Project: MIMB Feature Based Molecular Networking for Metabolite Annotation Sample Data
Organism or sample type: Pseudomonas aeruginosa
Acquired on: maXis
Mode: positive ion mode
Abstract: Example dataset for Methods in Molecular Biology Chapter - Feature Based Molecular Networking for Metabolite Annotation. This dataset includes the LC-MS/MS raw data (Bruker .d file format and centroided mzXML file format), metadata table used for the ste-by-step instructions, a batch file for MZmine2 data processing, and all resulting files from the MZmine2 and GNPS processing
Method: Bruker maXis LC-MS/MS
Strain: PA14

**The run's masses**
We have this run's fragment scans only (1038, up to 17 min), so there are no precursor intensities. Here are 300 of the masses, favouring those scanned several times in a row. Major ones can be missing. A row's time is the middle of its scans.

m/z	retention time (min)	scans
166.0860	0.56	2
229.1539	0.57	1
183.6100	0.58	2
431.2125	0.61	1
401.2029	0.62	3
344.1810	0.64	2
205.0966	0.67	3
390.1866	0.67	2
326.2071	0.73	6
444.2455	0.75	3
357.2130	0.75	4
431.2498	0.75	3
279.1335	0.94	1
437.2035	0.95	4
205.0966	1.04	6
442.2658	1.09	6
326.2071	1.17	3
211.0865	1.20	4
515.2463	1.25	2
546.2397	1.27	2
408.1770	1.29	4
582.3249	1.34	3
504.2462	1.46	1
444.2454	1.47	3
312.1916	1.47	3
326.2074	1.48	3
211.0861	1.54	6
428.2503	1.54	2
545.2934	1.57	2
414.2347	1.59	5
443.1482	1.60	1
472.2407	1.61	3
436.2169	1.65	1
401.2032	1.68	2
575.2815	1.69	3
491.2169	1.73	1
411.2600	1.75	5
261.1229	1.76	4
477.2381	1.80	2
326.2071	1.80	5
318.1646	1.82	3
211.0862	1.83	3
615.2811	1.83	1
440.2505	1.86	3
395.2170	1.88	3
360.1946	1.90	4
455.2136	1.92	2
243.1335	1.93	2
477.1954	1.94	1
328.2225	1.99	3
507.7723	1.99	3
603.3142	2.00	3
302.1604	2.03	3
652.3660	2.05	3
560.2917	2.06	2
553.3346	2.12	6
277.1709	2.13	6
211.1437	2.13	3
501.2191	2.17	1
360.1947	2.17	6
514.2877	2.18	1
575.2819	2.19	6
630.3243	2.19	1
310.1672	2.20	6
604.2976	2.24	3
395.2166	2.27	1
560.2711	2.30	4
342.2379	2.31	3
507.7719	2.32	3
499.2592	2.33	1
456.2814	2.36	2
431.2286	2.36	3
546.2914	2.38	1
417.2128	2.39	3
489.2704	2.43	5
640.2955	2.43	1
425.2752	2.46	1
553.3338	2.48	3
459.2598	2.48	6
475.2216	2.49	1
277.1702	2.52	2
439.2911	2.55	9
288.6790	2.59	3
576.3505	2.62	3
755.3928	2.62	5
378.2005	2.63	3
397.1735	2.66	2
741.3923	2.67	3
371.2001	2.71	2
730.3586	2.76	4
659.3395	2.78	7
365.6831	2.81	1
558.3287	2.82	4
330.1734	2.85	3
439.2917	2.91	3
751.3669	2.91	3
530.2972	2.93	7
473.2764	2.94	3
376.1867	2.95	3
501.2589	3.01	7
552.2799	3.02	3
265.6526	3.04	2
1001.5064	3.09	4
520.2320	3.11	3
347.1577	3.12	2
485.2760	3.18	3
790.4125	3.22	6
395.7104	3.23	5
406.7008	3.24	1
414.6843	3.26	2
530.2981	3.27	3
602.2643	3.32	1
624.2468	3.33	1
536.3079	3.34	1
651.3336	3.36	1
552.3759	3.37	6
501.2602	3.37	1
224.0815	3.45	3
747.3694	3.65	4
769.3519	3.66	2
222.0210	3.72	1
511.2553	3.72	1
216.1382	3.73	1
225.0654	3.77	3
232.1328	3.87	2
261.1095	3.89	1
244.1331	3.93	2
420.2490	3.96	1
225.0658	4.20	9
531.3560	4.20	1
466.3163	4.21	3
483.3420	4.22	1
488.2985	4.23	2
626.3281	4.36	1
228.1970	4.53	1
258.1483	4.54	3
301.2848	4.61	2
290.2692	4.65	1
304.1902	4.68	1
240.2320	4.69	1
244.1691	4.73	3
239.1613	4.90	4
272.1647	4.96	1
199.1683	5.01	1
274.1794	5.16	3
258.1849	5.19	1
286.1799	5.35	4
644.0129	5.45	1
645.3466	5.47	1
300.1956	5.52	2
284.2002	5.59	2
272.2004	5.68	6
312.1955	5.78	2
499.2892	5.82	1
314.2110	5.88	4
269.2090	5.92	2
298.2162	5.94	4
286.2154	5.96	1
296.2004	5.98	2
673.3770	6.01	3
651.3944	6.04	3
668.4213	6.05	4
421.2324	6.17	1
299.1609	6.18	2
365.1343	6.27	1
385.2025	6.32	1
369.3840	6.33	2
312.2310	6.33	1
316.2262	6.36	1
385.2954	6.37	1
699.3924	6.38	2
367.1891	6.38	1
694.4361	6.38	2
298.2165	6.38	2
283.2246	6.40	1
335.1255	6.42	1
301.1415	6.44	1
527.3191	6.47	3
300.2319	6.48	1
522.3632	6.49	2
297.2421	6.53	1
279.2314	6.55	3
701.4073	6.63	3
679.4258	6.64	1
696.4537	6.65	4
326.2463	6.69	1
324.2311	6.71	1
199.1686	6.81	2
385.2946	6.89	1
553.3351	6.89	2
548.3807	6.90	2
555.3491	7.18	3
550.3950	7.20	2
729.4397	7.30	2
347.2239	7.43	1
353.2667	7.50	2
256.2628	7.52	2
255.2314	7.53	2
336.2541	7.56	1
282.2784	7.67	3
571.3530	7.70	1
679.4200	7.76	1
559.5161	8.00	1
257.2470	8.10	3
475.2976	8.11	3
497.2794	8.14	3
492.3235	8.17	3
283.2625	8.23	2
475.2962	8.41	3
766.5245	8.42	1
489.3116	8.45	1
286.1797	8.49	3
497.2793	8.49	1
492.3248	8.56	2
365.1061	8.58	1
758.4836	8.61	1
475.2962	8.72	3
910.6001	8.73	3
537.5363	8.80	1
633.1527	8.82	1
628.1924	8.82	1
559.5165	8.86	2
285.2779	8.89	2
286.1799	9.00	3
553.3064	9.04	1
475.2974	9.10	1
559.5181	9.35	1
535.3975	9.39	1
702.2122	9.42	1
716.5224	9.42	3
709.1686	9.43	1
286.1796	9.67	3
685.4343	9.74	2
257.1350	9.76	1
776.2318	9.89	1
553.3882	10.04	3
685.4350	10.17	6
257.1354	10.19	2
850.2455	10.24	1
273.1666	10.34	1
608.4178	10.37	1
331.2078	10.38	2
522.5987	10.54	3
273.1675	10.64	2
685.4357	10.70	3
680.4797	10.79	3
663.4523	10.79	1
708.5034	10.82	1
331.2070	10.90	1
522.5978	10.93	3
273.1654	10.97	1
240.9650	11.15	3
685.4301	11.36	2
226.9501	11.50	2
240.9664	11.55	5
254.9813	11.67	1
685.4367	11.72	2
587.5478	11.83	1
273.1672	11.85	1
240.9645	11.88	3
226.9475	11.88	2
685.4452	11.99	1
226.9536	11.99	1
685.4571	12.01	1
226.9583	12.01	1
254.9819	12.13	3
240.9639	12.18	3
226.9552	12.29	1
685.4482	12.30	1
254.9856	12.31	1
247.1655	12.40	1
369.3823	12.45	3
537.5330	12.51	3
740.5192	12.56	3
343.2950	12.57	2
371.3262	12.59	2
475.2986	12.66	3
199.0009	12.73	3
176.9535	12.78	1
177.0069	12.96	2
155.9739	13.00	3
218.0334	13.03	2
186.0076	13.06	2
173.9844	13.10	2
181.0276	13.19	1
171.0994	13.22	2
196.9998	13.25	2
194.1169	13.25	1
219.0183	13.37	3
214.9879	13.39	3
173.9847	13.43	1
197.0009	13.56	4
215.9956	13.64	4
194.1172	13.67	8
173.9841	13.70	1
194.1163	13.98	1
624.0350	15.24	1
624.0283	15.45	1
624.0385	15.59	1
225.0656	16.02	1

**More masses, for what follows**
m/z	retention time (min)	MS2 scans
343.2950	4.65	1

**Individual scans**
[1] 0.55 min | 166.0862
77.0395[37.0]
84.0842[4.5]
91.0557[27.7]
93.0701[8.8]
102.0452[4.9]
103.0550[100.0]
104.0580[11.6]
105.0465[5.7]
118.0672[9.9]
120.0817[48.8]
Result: Putatively Phenylalanine (C9H11NO2, [M+H]+): NC(Cc1ccccc1)C(=O)O.
Peak formulas, by exact mass: 77.0395 C6H5+ phenyl; 93.0701 C7H9+ from *Cc1ccccc1; 103.0550 C8H7+ (loss of CH5NO2); 120.0817 C8H10N+ phenylalanine immonium

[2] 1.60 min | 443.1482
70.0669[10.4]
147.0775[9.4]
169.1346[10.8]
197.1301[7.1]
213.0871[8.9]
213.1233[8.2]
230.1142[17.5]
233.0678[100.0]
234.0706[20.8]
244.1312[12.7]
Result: [2M+Na]+ of C13H10N2O, probably Pyocyanin, C[n+]1c2ccccc2nc2c([O-])cccc21. This ion alone may not settle the call. Estimated probability 0.84.
Peak formulas, by exact mass: 233.0678 C13H10N2NaO+

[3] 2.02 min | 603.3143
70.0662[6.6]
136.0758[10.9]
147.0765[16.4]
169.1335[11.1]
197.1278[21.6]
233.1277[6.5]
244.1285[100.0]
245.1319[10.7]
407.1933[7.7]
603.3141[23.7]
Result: [M+H]+ of C29H42N6O8; probably CC(C)C(N)C(=O)N1CCCC1C(=O)NC(Cc1ccc(O)cc1)C(=O)N1CCCC1C(=O)NC(CCC(N)=O)C(=O)O or a near isomer. Estimated probability 0.79.
Peak formulas, by exact mass: 136.0758 C8H10NO+; 147.0765 C5H11N2O3+; 169.1335 C9H17N2O+; 197.1278 C10H17N2O2+; 233.1277 C13H17N2O2+; 244.1285 C10H18N3O4+; 407.1933 C19H27N4O6+; 603.3141 precursor

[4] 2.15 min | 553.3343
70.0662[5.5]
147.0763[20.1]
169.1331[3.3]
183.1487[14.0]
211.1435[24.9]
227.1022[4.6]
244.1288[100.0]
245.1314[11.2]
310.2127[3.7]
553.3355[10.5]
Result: Tentatively CC(C)CC(N)C(=O)N1CCCC1C(=O)NC(C(=O)N1CCCC1C(=O)NC(CCC(N)=O)C(=O)O)C(C)C or a related isomer (C26H44N6O7, [M+H]+). Estimated probability 0.54.
Peak formulas, by exact mass: 147.0763 C5H11N2O3+; 183.1487 C10H19N2O+; 211.1435 C11H19N2O2+; 227.1022 C10H15N2O4+; 244.1288 C10H18N3O4+; 553.3355 precursor

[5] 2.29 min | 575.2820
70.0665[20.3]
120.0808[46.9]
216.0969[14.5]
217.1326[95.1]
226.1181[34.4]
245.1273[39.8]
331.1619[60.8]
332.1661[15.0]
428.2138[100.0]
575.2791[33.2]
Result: [M+H]+ of C27H38N6O8; probably NC(=O)CCC(NC(=O)C1CCCN1C(=O)C1CCCN1C(=O)C(N)Cc1ccccc1)C(=O)NC(CO)C(=O)O or a near isomer. Estimated probability 0.75. Class: Polypeptides.
Peak formulas, by exact mass: 120.0808 C8H10N+; 216.0969 C8H14N3O4+; 217.1326 C13H17N2O+; 226.1181 C10H16N3O3+; 331.1619 C13H23N4O6+; 428.2138 C18H30N5O7+; 575.2791 precursor

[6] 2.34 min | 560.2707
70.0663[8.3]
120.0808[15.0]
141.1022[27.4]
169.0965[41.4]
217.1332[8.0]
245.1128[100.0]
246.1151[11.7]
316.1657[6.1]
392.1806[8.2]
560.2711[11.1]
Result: [M+H]+ of C27H37N5O8; probably CC(N)C(=O)N1CCCC1C(=O)NC(Cc1ccccc1)C(=O)N1CCCC1C(=O)NC(CCC(=O)O)C(=O)O or a near isomer. Estimated probability 0.78.
Peak formulas, by exact mass: 120.0808 C8H10N+; 141.1022 C7H13N2O+; 169.0965 C8H13N2O2+; 217.1332 C13H17N2O+; 245.1128 C10H17N2O5+; 316.1657 C17H22N3O3+; 392.1806 C19H26N3O6+; 560.2711 precursor

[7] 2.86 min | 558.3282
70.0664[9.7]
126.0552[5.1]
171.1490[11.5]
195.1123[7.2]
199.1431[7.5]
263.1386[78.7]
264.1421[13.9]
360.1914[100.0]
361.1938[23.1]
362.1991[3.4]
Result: [M+H]+ of C29H43N5O6; probably CC(C)C(N)C(=O)NC(C(=O)N1CCCC1C(=O)N1CCCC1C(=O)NC(Cc1ccccc1)C(=O)O)C(C)C or a near isomer. Estimated probability 0.79.
Peak formulas, by exact mass: 126.0552 C6H8NO2+; 171.1490 C9H19N2O+; 195.1123 C10H15N2O2+; 263.1386 C14H19N2O3+; 360.1914 C19H26N3O4+

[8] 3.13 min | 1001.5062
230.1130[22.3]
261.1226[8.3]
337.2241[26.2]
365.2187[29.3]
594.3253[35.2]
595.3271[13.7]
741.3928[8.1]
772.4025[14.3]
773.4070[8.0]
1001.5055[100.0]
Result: Tentatively CCC(C)C(NC(=O)C1CCCN1C(=O)CNC(=O)C1CCCN1C(=O)C(Cc1ccccc1)NC(=O)C1CCCN1C(=O)C(N)Cc1ccc(O)cc1)C(=O)N1CCCC1C(=O)NC(CC(N)=O)C(=O)O or a related isomer (C50H68N10O12, [M+H]+). Estimated probability 0.51. Class: Carboxylic acids and derivatives.
Peak formulas, by exact mass: 230.1130 C9H16N3O4+; 261.1226 C14H17N2O3+; 1001.5055 precursor
Candidates for C50H68N10O12 [M+H]+, with the chance of each: CCC(C)C(NC(=O)C1CCCN1C(=O)CNC(=O)C1CCCN1C(=O)C(Cc1ccccc1)NC(=O)C1CCCN1C(=O)C(N)Cc1ccc(O)cc1)C(=O)N1CCCC1C(=O)NC(CC(N)=O)C(=O)O, p=0.38; something else, p=0.62

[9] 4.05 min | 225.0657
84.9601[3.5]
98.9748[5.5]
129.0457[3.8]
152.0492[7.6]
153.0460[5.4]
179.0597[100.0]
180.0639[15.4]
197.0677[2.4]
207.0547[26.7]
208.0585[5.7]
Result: Putatively phenazine-1-carboxylic acid (C13H8N2O2, [M+H]+): O=C(O)c1cccc2nc3ccccc3nc12 No standard was run, so an isomer is possible.
Peak formulas, by exact mass: 129.0457 C8H5N2+ (loss of C5H4O2); 152.0492 C11H6N+ (loss of C2H3NO2); 179.0597 C12H7N2+ (loss of CH2O2); 207.0547 C13H7N2O+ (loss of H2O)

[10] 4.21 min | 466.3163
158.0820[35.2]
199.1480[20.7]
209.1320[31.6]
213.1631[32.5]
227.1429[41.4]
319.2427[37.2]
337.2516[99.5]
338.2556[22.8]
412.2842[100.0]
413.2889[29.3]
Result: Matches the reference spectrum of glycocholic acid. Formula C26H43NO6, ion [M+H]+, structure CC(CCC(=O)NCC(=O)O)C1CCC2C3C(O)CC4CC(O)CCC4(C)C3CC(O)C12C. Compound class: Lipids and lipid-like molecules / Steroids and steroid derivatives.
Peak formulas, by exact mass: 158.0820 C7H12NO3+ from *C(C)CCC(=O)NCC(=O)O; 199.1480 C15H19+; 209.1320 C16H17+; 213.1631 C16H21+; 227.1429 C16H19O+; 319.2427 C24H31+; 337.2516 C24H33O+; 412.2842 C26H38NO3+ (loss of 3 H2O)

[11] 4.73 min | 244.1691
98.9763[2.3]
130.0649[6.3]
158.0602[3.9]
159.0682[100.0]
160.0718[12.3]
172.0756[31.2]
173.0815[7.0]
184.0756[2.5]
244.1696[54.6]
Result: HHQ, CCCCCCCc1cc(=O)c2ccccc2[nH]1; C16H21NO, [M+H]+. No standard was run. Estimated probability 1.00. Class: Quinolines and derivatives.
Peak formulas, by exact mass: 130.0649 C9H8N+; 159.0682 C10H9NO+•; 172.0756 C11H10NO+ from *CCc1cc(=O)c2ccccc2[nH]1; 244.1696 precursor
Candidates for C16H21NO [M+H]+, with the chance of each: HHQ, CCCCCCCc1cc(=O)c2ccccc2[nH]1, p=1.00; something else, p=0.00

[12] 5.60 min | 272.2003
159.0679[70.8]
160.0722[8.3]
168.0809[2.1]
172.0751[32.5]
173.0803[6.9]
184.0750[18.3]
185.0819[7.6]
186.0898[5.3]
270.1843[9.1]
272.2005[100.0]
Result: [M+H]+ of C18H25NO; best candidate, uncertain: 2-Nonylquinolin-4(1h)-One, CCCCCCCCCc1cc(=O)c2ccccc2[nH]1. Estimated probability 0.65. Class: Quinolines and derivatives.
Peak formulas, by exact mass: 159.0679 C10H9NO+•; 172.0751 C11H10NO+; 272.2005 precursor
Candidates for C18H25NO [M+H]+, with the chance of each: 2-Nonylquinolin-4(1h)-One, CCCCCCCCCc1cc(=O)c2ccccc2[nH]1, p=0.65; 3-methyl-2-octyl-1H-quinolin-4-one, CCCCCCCCc1[nH]c2ccccc2c(=O)c1C, p=0.04; something else, p=0.31

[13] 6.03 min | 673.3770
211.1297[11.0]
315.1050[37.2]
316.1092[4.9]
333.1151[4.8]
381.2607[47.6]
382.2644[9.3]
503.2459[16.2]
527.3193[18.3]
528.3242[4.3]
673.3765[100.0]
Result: Tentatively Rha-Rha-C10-C10, CCCCCCCC(CC(=O)O)OC(=O)CC(CCCCCCC)OC1OC(C)C(O)C(O)C1OC1OC(C)C(O)C(O)C1O or a related isomer (C32H58O13, [M+Na]+). Estimated probability 0.66. Class: Fatty Acyls.
Peak formulas, by exact mass: 211.1297 C10H20NaO3+; 315.1050 C12H20NaO8+; 333.1151 C12H22NaO9+; 381.2607 C20H38NaO5+; 527.3193 C26H48NaO9+; 673.3765 precursor

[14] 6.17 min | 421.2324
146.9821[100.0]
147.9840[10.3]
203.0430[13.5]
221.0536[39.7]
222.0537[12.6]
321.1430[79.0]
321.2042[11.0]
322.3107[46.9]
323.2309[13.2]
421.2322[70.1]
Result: [M+Na]+ of C18H39O7P; best candidate, uncertain: Tri(butoxyethyl)phosphate, CCCCOCCOP(=O)(OCCOCCCC)OCCOCCCC. Estimated probability 0.58. Class: Organic phosphoric acids and derivatives.
Peak formulas, by exact mass: 146.9821 C2H5NaO4P+; 221.0536 C6H15NaO5P+; 321.1430 C12H27NaO6P+; 421.2322 precursor
Candidates for C18H39O7P [M+Na]+, with the chance of each: Tri(butoxyethyl)phosphate, CCCCOCCOP(=O)(OCCOCCCC)OCCOCCCC, p=0.63; something else, p=0.37

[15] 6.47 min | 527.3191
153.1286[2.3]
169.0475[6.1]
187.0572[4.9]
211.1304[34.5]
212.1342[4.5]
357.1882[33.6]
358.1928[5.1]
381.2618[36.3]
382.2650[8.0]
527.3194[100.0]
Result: [M+Na]+ of C26H48O9; probably Rha-C10-C10, CCCCCCCC(CC(=O)O)OC(=O)CC(CCCCCCC)OC1OC(C)C(O)C(O)C1O or a near isomer. Estimated probability 0.81. Class: Fatty Acyls.
Peak formulas, by exact mass: 169.0475 C6H10NaO4+; 187.0572 C6H12NaO5+; 211.1304 C10H20NaO3+; 357.1882 C16H30NaO7+; 381.2618 C20H38NaO5+; 527.3194 precursor

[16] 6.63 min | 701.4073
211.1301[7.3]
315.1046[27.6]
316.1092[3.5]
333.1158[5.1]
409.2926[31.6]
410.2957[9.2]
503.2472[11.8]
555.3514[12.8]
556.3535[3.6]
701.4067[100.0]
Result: Tentatively CCCCCCCCCC(CC(=O)O)OC(=O)CC(CCCCCCC)OC1OC(C)C(O)C(O)C1OC1OC(C)C(O)C(O)C1O or a related isomer (C34H62O13, [M+Na]+). Estimated probability 0.52. Class: Fatty Acyls.
Peak formulas, by exact mass: 211.1301 C10H20NaO3+; 315.1046 C12H20NaO8+; 333.1158 C12H22NaO9+; 555.3514 C28H52NaO9+; 701.4067 precursor
Candidates for C34H62O13 [M+Na]+, with the chance of each: CCCCCCCCCC(CC(=O)O)OC(=O)CC(CCCCCCC)OC1OC(C)C(O)C(O)C1OC1OC(C)C(O)C(O)C1O, p=0.38; something else, p=0.62

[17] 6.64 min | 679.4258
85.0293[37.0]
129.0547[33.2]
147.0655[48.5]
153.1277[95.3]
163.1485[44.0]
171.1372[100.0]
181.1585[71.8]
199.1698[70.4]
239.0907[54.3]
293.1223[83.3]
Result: Elutes with scan 16, and the two masses fit one molecule, C34H62O13, as [M+Na]+ there and [M+H]+ here. Without that clue: Tentatively CCCCCCCCCC(CC(=O)OC(CCCCCCC)CC(=O)O)OC1OC(C)C(O)C(O)C1OC1OC(C)C(O)C(O)C1O or a related isomer (C34H62O13, [M+H]+). Estimated probability 0.52. Class: Fatty Acyls.
Peak formulas, by exact mass: 85.0293 C4H5O2+; 129.0547 C6H9O3+; 147.0655 C6H11O4+; 153.1277 C10H17O+; 163.1485 C12H19+; 171.1372 C10H19O2+; 181.1585 C12H21O+; 199.1698 C12H23O2+; 239.0907 C12H15O5+; 293.1223 C12H21O8+
Candidates for C34H62O13 [M+H]+, with the chance of each: CCCCCCCCCC(CC(=O)OC(CCCCCCC)CC(=O)O)OC1OC(C)C(O)C(O)C1OC1OC(C)C(O)C(O)C1O, p=0.18; CCCCCCCCCC(CC(=O)O)OC(=O)CC(CCCCCCC)OC1OC(C)C(O)C(O)C1OC1OC(C)C(O)C(O)C1O, p=0.14; something else, p=0.68

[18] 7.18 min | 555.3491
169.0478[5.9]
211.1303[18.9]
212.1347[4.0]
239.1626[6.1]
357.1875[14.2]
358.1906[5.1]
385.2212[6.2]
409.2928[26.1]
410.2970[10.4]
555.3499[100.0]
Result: Tentatively CCCCCCCCCC(CC(=O)O)OC(=O)CC(CCCCCCC)OC1OC(C)C(O)C(O)C1O or a related isomer (C28H52O9, [M+Na]+). Estimated probability 0.52. Class: Fatty Acyls.
Peak formulas, by exact mass: 169.0478 C6H10NaO4+; 211.1303 C10H20NaO3+; 239.1626 C12H24NaO3+; 357.1875 C16H30NaO7+; 409.2928 C22H42NaO5+; 555.3499 precursor
Candidates for C28H52O9 [M+Na]+, with the chance of each: CCCCCCCCCC(CC(=O)O)OC(=O)CC(CCCCCCC)OC1OC(C)C(O)C(O)C1O, p=0.40; CCCCCCCCCC(CC(=O)OC(CCCCCCC)CC(=O)O)OC1OC(C)C(O)C(O)C1O, p=0.15; something else, p=0.45

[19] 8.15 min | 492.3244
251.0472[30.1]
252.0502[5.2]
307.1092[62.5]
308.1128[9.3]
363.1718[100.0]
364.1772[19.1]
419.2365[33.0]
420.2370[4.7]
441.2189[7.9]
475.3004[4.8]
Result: [M+NH4]+ of C28H43O4P; best candidate, uncertain: bis(2,4-ditert-butylphenyl) hydrogen phosphate, CC(C)(C)c1ccc(OP(=O)(O)Oc2ccc(C(C)(C)C)cc2C(C)(C)C)c(C(C)(C)C)c1. Estimated probability 0.62. Class: Organic phosphoric acids and derivatives.
Peak formulas, by exact mass: 251.0472 C12H12O4P+; 307.1092 C16H20O4P+; 363.1718 C20H28O4P+; 419.2365 C24H36O4P+ (loss of C4H11N)
Candidates for C28H43O4P [M+NH4]+, with the chance of each: bis(2,4-ditert-butylphenyl) hydrogen phosphate, CC(C)(C)c1ccc(OP(=O)(O)Oc2ccc(C(C)(C)C)cc2C(C)(C)C)c(C(C)(C)C)c1, p=0.62; bis(2,6-ditert-butylphenyl) hydrogen phosphate, CC(C)(C)c1cccc(C(C)(C)C)c1OP(=O)(O)Oc1c(C(C)(C)C)cccc1C(C)(C)C, p=0.04; bis(3,5-ditert-butylphenyl) hydrogen phosphate, CC(C)(C)c1cc(OP(=O)(O)Oc2cc(C(C)(C)C)cc(C(C)(C)C)c2)cc(C(C)(C)C)c1, p=0.03; something else, p=0.31

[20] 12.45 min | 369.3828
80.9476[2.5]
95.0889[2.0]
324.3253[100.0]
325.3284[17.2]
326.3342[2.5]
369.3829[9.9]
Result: [M+H]+ of C23H48N2O; probably Stearamidopropyl dimethylamine, CCCCCCCCCCCCCCCCCC(=O)NCCCN(C)C or a near isomer. Estimated probability 0.76. Class: Fatty Acyls. A better scan would help confirm this.
Peak formulas, by exact mass: 324.3253 C21H42NO+ (loss of C2H7N); 369.3829 precursor

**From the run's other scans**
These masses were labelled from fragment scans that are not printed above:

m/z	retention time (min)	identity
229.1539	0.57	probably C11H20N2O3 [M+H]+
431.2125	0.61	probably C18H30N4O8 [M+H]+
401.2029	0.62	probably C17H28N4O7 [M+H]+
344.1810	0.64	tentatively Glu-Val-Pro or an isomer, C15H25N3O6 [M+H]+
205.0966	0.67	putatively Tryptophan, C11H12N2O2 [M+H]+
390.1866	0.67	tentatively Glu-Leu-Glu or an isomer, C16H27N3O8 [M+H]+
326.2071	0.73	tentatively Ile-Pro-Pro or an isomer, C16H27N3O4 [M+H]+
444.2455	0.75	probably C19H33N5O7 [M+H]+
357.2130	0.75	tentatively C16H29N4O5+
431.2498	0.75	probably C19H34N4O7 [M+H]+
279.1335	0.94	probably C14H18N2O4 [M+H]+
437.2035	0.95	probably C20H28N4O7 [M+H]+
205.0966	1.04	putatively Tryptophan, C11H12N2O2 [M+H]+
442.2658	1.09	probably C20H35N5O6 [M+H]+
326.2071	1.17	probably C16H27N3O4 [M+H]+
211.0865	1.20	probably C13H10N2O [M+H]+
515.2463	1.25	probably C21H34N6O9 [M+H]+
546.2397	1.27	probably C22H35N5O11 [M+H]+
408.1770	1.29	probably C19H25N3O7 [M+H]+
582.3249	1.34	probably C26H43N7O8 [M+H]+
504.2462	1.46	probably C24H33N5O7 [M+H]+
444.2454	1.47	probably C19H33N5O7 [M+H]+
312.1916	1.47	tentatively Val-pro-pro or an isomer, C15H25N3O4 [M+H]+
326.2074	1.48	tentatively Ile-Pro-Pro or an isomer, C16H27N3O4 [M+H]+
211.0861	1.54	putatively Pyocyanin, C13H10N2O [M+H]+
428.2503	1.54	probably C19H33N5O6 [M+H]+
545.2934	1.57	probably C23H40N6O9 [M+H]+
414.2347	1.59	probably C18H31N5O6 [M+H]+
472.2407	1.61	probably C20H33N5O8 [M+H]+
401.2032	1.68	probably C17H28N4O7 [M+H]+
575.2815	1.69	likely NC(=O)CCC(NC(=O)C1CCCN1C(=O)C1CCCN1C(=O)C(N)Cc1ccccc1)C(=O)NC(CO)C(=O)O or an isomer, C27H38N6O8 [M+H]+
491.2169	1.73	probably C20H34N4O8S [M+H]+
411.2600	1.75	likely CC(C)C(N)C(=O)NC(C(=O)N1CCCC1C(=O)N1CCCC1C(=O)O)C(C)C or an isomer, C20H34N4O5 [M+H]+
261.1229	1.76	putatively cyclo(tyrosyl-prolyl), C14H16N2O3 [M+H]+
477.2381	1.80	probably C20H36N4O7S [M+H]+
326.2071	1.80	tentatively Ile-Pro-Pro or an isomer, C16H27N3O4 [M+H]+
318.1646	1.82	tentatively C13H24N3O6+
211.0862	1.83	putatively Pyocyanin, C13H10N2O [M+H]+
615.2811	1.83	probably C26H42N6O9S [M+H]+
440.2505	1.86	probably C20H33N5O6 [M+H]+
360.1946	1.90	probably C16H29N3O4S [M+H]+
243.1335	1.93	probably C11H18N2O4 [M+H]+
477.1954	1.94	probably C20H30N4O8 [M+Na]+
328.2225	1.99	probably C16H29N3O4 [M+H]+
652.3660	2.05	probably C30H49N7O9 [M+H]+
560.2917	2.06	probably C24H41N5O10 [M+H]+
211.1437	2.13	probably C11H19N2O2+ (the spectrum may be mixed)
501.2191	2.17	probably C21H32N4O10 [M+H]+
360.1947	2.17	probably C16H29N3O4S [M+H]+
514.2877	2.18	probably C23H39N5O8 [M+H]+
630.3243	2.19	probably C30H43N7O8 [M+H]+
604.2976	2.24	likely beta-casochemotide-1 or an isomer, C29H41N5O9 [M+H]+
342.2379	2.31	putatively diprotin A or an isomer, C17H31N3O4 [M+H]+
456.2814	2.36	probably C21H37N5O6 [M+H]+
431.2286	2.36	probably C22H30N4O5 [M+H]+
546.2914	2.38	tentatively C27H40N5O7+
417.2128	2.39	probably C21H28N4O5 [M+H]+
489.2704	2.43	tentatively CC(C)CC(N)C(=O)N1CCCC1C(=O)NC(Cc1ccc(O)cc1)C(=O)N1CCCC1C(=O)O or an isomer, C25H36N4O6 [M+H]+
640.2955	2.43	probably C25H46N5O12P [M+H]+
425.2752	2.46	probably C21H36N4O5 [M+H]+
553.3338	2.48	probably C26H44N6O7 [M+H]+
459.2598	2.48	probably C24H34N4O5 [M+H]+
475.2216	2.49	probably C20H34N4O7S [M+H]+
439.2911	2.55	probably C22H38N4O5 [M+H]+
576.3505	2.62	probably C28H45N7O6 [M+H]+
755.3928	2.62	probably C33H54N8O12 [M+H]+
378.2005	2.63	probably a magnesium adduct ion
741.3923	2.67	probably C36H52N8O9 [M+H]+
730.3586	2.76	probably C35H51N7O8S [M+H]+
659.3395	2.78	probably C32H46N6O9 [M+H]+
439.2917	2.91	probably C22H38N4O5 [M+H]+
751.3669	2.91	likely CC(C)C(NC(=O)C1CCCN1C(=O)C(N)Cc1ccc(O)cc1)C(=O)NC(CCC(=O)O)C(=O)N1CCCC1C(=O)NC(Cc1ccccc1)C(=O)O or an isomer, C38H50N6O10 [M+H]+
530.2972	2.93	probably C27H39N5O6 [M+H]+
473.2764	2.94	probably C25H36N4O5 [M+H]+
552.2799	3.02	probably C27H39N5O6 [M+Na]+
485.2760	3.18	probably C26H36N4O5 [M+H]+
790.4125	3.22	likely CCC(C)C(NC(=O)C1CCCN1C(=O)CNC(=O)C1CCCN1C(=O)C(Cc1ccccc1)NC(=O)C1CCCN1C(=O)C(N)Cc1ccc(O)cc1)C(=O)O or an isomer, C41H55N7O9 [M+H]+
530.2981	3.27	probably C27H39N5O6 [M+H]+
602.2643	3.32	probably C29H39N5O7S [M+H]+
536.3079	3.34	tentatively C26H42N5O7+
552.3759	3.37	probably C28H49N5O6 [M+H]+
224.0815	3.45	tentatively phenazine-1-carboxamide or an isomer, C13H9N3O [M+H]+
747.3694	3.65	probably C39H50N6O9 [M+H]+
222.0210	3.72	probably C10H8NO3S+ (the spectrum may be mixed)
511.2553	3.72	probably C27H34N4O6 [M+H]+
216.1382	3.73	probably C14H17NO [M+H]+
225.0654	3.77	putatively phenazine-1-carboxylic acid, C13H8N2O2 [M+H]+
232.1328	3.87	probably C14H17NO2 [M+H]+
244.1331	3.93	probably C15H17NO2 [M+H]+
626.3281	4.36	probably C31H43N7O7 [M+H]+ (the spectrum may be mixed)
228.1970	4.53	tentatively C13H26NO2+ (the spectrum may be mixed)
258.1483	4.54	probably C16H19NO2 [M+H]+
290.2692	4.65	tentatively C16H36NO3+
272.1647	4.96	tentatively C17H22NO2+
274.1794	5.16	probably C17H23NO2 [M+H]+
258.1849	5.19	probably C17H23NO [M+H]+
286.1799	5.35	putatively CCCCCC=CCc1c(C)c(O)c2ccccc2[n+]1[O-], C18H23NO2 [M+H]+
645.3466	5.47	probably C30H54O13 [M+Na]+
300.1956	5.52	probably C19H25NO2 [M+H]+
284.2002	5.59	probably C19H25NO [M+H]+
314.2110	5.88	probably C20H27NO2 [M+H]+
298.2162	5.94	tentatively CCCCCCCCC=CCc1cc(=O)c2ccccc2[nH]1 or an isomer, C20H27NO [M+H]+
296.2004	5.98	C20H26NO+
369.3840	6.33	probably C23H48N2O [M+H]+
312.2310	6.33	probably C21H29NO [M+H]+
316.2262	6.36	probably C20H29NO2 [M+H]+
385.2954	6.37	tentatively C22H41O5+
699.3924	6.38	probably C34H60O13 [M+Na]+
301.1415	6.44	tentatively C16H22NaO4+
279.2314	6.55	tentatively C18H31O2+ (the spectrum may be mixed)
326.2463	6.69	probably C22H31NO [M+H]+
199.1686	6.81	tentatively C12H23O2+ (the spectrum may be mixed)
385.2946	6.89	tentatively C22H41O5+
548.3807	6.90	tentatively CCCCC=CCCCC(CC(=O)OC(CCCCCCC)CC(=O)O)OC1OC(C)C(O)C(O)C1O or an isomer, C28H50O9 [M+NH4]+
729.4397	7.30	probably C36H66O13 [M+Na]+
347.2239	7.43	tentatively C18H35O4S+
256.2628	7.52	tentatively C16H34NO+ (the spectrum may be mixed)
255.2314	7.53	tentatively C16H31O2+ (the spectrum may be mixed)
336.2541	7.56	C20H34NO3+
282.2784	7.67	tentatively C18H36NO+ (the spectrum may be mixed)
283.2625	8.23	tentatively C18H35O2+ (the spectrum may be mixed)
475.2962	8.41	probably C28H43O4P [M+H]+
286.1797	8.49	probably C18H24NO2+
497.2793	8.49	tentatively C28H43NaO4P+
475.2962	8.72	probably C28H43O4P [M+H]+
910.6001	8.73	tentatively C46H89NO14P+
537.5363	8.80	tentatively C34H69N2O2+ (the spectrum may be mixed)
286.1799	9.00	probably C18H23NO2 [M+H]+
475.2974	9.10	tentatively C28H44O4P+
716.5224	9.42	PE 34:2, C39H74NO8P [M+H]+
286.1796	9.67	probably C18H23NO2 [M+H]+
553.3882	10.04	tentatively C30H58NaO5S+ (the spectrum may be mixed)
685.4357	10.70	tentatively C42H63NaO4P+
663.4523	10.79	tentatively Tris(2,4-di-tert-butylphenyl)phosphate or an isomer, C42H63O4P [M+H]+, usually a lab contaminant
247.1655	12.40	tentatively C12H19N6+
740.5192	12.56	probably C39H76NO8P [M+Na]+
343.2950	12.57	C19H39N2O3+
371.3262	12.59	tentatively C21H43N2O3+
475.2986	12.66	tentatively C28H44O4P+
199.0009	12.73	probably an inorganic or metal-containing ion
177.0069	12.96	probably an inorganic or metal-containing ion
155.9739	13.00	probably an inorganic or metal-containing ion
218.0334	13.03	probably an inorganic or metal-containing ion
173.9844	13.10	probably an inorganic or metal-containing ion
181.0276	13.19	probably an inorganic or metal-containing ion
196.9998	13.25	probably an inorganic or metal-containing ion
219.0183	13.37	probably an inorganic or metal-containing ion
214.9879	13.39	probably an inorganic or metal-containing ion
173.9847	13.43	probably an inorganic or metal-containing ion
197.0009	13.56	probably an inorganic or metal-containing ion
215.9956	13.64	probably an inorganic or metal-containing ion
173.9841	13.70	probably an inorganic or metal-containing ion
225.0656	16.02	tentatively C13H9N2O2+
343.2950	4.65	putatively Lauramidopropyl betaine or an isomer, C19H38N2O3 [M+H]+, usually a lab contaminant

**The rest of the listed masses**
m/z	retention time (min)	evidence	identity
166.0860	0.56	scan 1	putatively Phenylalanine, C9H11NO2 [M+H]+
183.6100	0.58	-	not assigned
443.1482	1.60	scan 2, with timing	probably [2M+Na]+ of the molecule that gives 211.0861 (putatively Pyocyanin)
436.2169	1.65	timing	probably [M+Na]+ of the molecule that gives 414.2347 (C18H31N5O6)
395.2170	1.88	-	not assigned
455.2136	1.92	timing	probably [M+H]+ of the molecule that gives 477.1954 (C20H30N4O8)
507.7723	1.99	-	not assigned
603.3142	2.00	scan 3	likely CC(C)C(N)C(=O)N1CCCC1C(=O)NC(Cc1ccc(O)cc1)C(=O)N1CCCC1C(=O)NC(CCC(N)=O)C(=O)O or an isomer, C29H42N6O8 [M+H]+
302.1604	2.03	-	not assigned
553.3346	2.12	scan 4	tentatively CC(C)CC(N)C(=O)N1CCCC1C(=O)NC(C(=O)N1CCCC1C(=O)NC(CCC(N)=O)C(=O)O)C(C)C or an isomer, C26H44N6O7 [M+H]+
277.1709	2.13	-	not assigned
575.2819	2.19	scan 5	likely NC(=O)CCC(NC(=O)C1CCCN1C(=O)C1CCCN1C(=O)C(N)Cc1ccccc1)C(=O)NC(CO)C(=O)O or an isomer, C27H38N6O8 [M+H]+
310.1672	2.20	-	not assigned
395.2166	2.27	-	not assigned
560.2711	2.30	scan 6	likely CC(N)C(=O)N1CCCC1C(=O)NC(Cc1ccccc1)C(=O)N1CCCC1C(=O)NC(CCC(=O)O)C(=O)O or an isomer, C27H37N5O8 [M+H]+
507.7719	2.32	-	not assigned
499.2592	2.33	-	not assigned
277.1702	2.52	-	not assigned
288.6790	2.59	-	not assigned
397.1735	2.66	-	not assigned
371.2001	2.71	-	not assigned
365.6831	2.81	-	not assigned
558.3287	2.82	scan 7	likely CC(C)C(N)C(=O)NC(C(=O)N1CCCC1C(=O)N1CCCC1C(=O)NC(Cc1ccccc1)C(=O)O)C(C)C or an isomer, C29H43N5O6 [M+H]+
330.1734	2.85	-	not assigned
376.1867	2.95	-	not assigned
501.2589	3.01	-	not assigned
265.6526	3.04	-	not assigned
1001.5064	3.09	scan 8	tentatively CCC(C)C(NC(=O)C1CCCN1C(=O)CNC(=O)C1CCCN1C(=O)C(Cc1ccccc1)NC(=O)C1CCCN1C(=O)C(N)Cc1ccc(O)cc1)C(=O)N1CCCC1C(=O)NC(CC(N)=O)C(=O)O or an isomer, C50H68N10O12 [M+H]+
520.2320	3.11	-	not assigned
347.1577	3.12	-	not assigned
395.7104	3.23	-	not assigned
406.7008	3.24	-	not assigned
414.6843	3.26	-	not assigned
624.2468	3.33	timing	probably [M+Na]+ of the molecule that gives 602.2643 (C29H39N5O7S)
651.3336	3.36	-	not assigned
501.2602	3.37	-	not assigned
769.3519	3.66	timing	probably [M+Na]+ of the molecule that gives 747.3694 (C39H50N6O9)
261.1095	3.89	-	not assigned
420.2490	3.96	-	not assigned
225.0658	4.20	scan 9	putatively phenazine-1-carboxylic acid, C13H8N2O2 [M+H]+
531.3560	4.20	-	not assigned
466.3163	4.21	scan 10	putatively glycocholic acid, C26H43NO6 [M+H]+
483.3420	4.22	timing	probably [M+NH4]+ of the molecule that gives 466.3163 (putatively glycocholic acid)
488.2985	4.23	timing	probably [M+Na]+ of the molecule that gives 466.3163 (putatively glycocholic acid)
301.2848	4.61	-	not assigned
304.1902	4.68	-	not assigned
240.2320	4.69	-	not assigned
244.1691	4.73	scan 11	HHQ, C16H21NO [M+H]+
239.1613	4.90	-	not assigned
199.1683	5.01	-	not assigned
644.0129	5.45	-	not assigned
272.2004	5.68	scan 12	tentatively 2-Nonylquinolin-4(1h)-One, C18H25NO [M+H]+
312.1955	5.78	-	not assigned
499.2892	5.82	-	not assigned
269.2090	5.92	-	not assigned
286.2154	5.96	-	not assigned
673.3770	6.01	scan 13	tentatively Rha-Rha-C10-C10 or an isomer, C32H58O13 [M+Na]+
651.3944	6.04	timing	probably [M+H]+ of the molecule that gives 673.3770 (tentatively Rha-Rha-C10-C10 or an isomer)
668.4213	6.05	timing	probably [M+NH4]+ of the molecule that gives 673.3770 (tentatively Rha-Rha-C10-C10 or an isomer)
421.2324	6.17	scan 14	tentatively Tri(butoxyethyl)phosphate, C18H39O7P [M+Na]+, usually a lab contaminant
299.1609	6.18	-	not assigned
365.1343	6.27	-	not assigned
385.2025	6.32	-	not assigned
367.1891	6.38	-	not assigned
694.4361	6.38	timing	probably [M+NH4]+ of the molecule that gives 699.3924 (C34H60O13)
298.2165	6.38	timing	probably [M+H-H2O]+ of the molecule that gives 316.2262 (C20H29NO2)
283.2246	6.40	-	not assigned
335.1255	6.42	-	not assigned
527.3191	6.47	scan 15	likely Rha-C10-C10 or an isomer, C26H48O9 [M+Na]+
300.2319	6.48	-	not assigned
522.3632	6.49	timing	probably [M+NH4]+ of the molecule that gives 527.3191 (likely Rha-C10-C10 or an isomer)
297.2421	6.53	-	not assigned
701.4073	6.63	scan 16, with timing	tentatively CCCCCCCCCC(CC(=O)O)OC(=O)CC(CCCCCCC)OC1OC(C)C(O)C(O)C1OC1OC(C)C(O)C(O)C1O or an isomer, C34H62O13 [M+Na]+, though it may just be [M+Na]+ of the molecule that gives 679.4258 (C34H62O13)
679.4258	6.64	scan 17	tentatively CCCCCCCCCC(CC(=O)OC(CCCCCCC)CC(=O)O)OC1OC(C)C(O)C(O)C1OC1OC(C)C(O)C(O)C1O or an isomer, C34H62O13 [M+H]+
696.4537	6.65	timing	probably [M+NH4]+ of the molecule that gives 679.4258 (C34H62O13)
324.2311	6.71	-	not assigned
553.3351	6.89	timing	probably [M+Na]+ of the molecule that gives 548.3807 (C28H50O9)
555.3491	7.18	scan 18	tentatively CCCCCCCCCC(CC(=O)O)OC(=O)CC(CCCCCCC)OC1OC(C)C(O)C(O)C1O or an isomer, C28H52O9 [M+Na]+
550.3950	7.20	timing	probably [M+NH4]+ of the molecule that gives 555.3491 (C28H52O9)
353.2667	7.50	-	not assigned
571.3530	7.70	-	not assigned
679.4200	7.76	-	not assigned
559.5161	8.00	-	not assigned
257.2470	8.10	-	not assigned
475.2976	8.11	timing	probably [M+H]+ of the molecule that gives 492.3235 (C28H43O4P), usually a lab contaminant
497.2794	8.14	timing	probably [M+Na]+ of the molecule that gives 492.3235 (C28H43O4P), usually a lab contaminant
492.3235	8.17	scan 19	tentatively bis(2,4-ditert-butylphenyl) hydrogen phosphate, C28H43O4P [M+NH4]+, usually a lab contaminant
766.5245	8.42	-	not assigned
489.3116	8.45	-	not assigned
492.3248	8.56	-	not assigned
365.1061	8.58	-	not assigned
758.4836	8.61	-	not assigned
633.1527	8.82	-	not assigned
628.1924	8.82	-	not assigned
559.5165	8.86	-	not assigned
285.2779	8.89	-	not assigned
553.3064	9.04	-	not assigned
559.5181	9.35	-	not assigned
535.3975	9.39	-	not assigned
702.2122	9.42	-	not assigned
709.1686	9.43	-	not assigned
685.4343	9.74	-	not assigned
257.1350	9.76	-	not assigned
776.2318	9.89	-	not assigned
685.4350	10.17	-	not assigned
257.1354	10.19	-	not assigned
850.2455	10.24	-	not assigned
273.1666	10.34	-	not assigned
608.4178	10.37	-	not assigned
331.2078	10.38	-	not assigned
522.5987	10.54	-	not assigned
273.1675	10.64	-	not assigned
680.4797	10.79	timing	probably [M+NH4]+ of the molecule that gives 663.4523 (tentatively Tris(2,4-di-tert-butylphenyl)phosphate or an isomer), usually a lab contaminant
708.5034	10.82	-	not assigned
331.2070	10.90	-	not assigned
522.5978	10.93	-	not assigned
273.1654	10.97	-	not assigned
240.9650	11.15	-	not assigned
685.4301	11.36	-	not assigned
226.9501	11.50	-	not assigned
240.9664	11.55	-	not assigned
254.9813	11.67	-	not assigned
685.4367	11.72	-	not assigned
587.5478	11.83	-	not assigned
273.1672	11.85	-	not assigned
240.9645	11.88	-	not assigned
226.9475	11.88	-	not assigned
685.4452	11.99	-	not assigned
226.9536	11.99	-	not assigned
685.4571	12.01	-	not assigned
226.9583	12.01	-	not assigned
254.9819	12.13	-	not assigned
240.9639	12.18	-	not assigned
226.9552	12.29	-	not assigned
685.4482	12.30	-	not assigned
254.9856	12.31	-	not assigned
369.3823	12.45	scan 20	likely Stearamidopropyl dimethylamine or an isomer, C23H48N2O [M+H]+, usually a lab contaminant
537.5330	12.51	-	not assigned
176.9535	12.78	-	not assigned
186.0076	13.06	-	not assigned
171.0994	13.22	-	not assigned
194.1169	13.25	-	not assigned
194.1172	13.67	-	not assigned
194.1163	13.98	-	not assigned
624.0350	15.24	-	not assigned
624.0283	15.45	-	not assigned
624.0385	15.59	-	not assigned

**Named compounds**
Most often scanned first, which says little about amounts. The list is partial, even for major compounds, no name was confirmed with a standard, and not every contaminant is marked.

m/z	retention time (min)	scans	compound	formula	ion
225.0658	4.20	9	putatively phenazine-1-carboxylic acid	C13H8N2O2	[M+H]+
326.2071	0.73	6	tentatively Ile-Pro-Pro or an isomer	C16H27N3O4	[M+H]+
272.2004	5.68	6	tentatively 2-Nonylquinolin-4(1h)-One	C18H25NO	[M+H]+
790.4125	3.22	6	likely CCC(C)C(NC(=O)C1CCCN1C(=O)CNC(=O)C1CCCN1C(=O)C(Cc1ccccc1)NC(=O)C1CCCN1C(=O)C(N)Cc1ccc(O)cc1)C(=O)O or an isomer	C41H55N7O9	[M+H]+
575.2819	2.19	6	likely NC(=O)CCC(NC(=O)C1CCCN1C(=O)C1CCCN1C(=O)C(N)Cc1ccccc1)C(=O)NC(CO)C(=O)O or an isomer	C27H38N6O8	[M+H]+
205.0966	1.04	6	putatively Tryptophan	C11H12N2O2	[M+H]+
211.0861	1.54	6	putatively Pyocyanin	C13H10N2O	[M+H]+
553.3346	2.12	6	tentatively CC(C)CC(N)C(=O)N1CCCC1C(=O)NC(C(=O)N1CCCC1C(=O)NC(CCC(N)=O)C(=O)O)C(C)C or an isomer	C26H44N6O7	[M+H]+
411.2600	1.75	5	likely CC(C)C(N)C(=O)NC(C(=O)N1CCCC1C(=O)N1CCCC1C(=O)O)C(C)C or an isomer	C20H34N4O5	[M+H]+
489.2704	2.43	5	tentatively CC(C)CC(N)C(=O)N1CCCC1C(=O)NC(Cc1ccc(O)cc1)C(=O)N1CCCC1C(=O)O or an isomer	C25H36N4O6	[M+H]+
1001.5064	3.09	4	tentatively CCC(C)C(NC(=O)C1CCCN1C(=O)CNC(=O)C1CCCN1C(=O)C(Cc1ccccc1)NC(=O)C1CCCN1C(=O)C(N)Cc1ccc(O)cc1)C(=O)N1CCCC1C(=O)NC(CC(N)=O)C(=O)O or an isomer	C50H68N10O12	[M+H]+
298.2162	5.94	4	tentatively CCCCCCCCC=CCc1cc(=O)c2ccccc2[nH]1 or an isomer	C20H27NO	[M+H]+
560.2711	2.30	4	likely CC(N)C(=O)N1CCCC1C(=O)NC(Cc1ccccc1)C(=O)N1CCCC1C(=O)NC(CCC(=O)O)C(=O)O or an isomer	C27H37N5O8	[M+H]+
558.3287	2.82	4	likely CC(C)C(N)C(=O)NC(C(=O)N1CCCC1C(=O)N1CCCC1C(=O)NC(Cc1ccccc1)C(=O)O)C(C)C or an isomer	C29H43N5O6	[M+H]+
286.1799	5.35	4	putatively CCCCCC=CCc1c(C)c(O)c2ccccc2[n+]1[O-]	C18H23NO2	[M+H]+
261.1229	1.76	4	putatively cyclo(tyrosyl-prolyl)	C14H16N2O3	[M+H]+
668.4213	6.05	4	tentatively Rha-Rha-C10-C10 or an isomer	C32H58O13	probably [M+NH4]+
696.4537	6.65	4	tentatively CCCCCCCCCC(CC(=O)OC(CCCCCCC)CC(=O)O)OC1OC(C)C(O)C(O)C1OC1OC(C)C(O)C(O)C1O or an isomer	C34H62O13	probably [M+NH4]+
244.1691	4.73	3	HHQ	C16H21NO	[M+H]+
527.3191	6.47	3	likely Rha-C10-C10 or an isomer	C26H48O9	[M+Na]+
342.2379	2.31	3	putatively diprotin A or an isomer	C17H31N3O4	[M+H]+
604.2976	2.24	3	likely beta-casochemotide-1 or an isomer	C29H41N5O9	[M+H]+
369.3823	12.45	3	likely Stearamidopropyl dimethylamine or an isomer, usually a lab contaminant	C23H48N2O	[M+H]+
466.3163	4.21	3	putatively glycocholic acid	C26H43NO6	[M+H]+
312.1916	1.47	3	tentatively Val-pro-pro or an isomer	C15H25N3O4	[M+H]+
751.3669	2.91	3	likely CC(C)C(NC(=O)C1CCCN1C(=O)C(N)Cc1ccc(O)cc1)C(=O)NC(CCC(=O)O)C(=O)N1CCCC1C(=O)NC(Cc1ccccc1)C(=O)O or an isomer	C38H50N6O10	[M+H]+
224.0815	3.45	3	tentatively phenazine-1-carboxamide or an isomer	C13H9N3O	[M+H]+
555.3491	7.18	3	tentatively CCCCCCCCCC(CC(=O)O)OC(=O)CC(CCCCCCC)OC1OC(C)C(O)C(O)C1O or an isomer	C28H52O9	[M+Na]+
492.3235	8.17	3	tentatively bis(2,4-ditert-butylphenyl) hydrogen phosphate, usually a lab contaminant	C28H43O4P	[M+NH4]+
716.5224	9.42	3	PE 34:2	C39H74NO8P	[M+H]+
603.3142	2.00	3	likely CC(C)C(N)C(=O)N1CCCC1C(=O)NC(Cc1ccc(O)cc1)C(=O)N1CCCC1C(=O)NC(CCC(N)=O)C(=O)O or an isomer	C29H42N6O8	[M+H]+
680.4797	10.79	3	tentatively Tris(2,4-di-tert-butylphenyl)phosphate or an isomer, usually a lab contaminant	C42H63O4P	probably [M+NH4]+
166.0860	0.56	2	putatively Phenylalanine	C9H11NO2	[M+H]+
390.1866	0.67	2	tentatively Glu-Leu-Glu or an isomer	C16H27N3O8	[M+H]+
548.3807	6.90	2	tentatively CCCCC=CCCCC(CC(=O)OC(CCCCCCC)CC(=O)O)OC1OC(C)C(O)C(O)C1O or an isomer	C28H50O9	[M+NH4]+
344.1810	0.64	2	tentatively Glu-Val-Pro or an isomer	C15H25N3O6	[M+H]+
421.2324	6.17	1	tentatively Tri(butoxyethyl)phosphate, usually a lab contaminant	C18H39O7P	[M+Na]+
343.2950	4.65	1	putatively Lauramidopropyl betaine or an isomer, usually a lab contaminant	C19H38N2O3	[M+H]+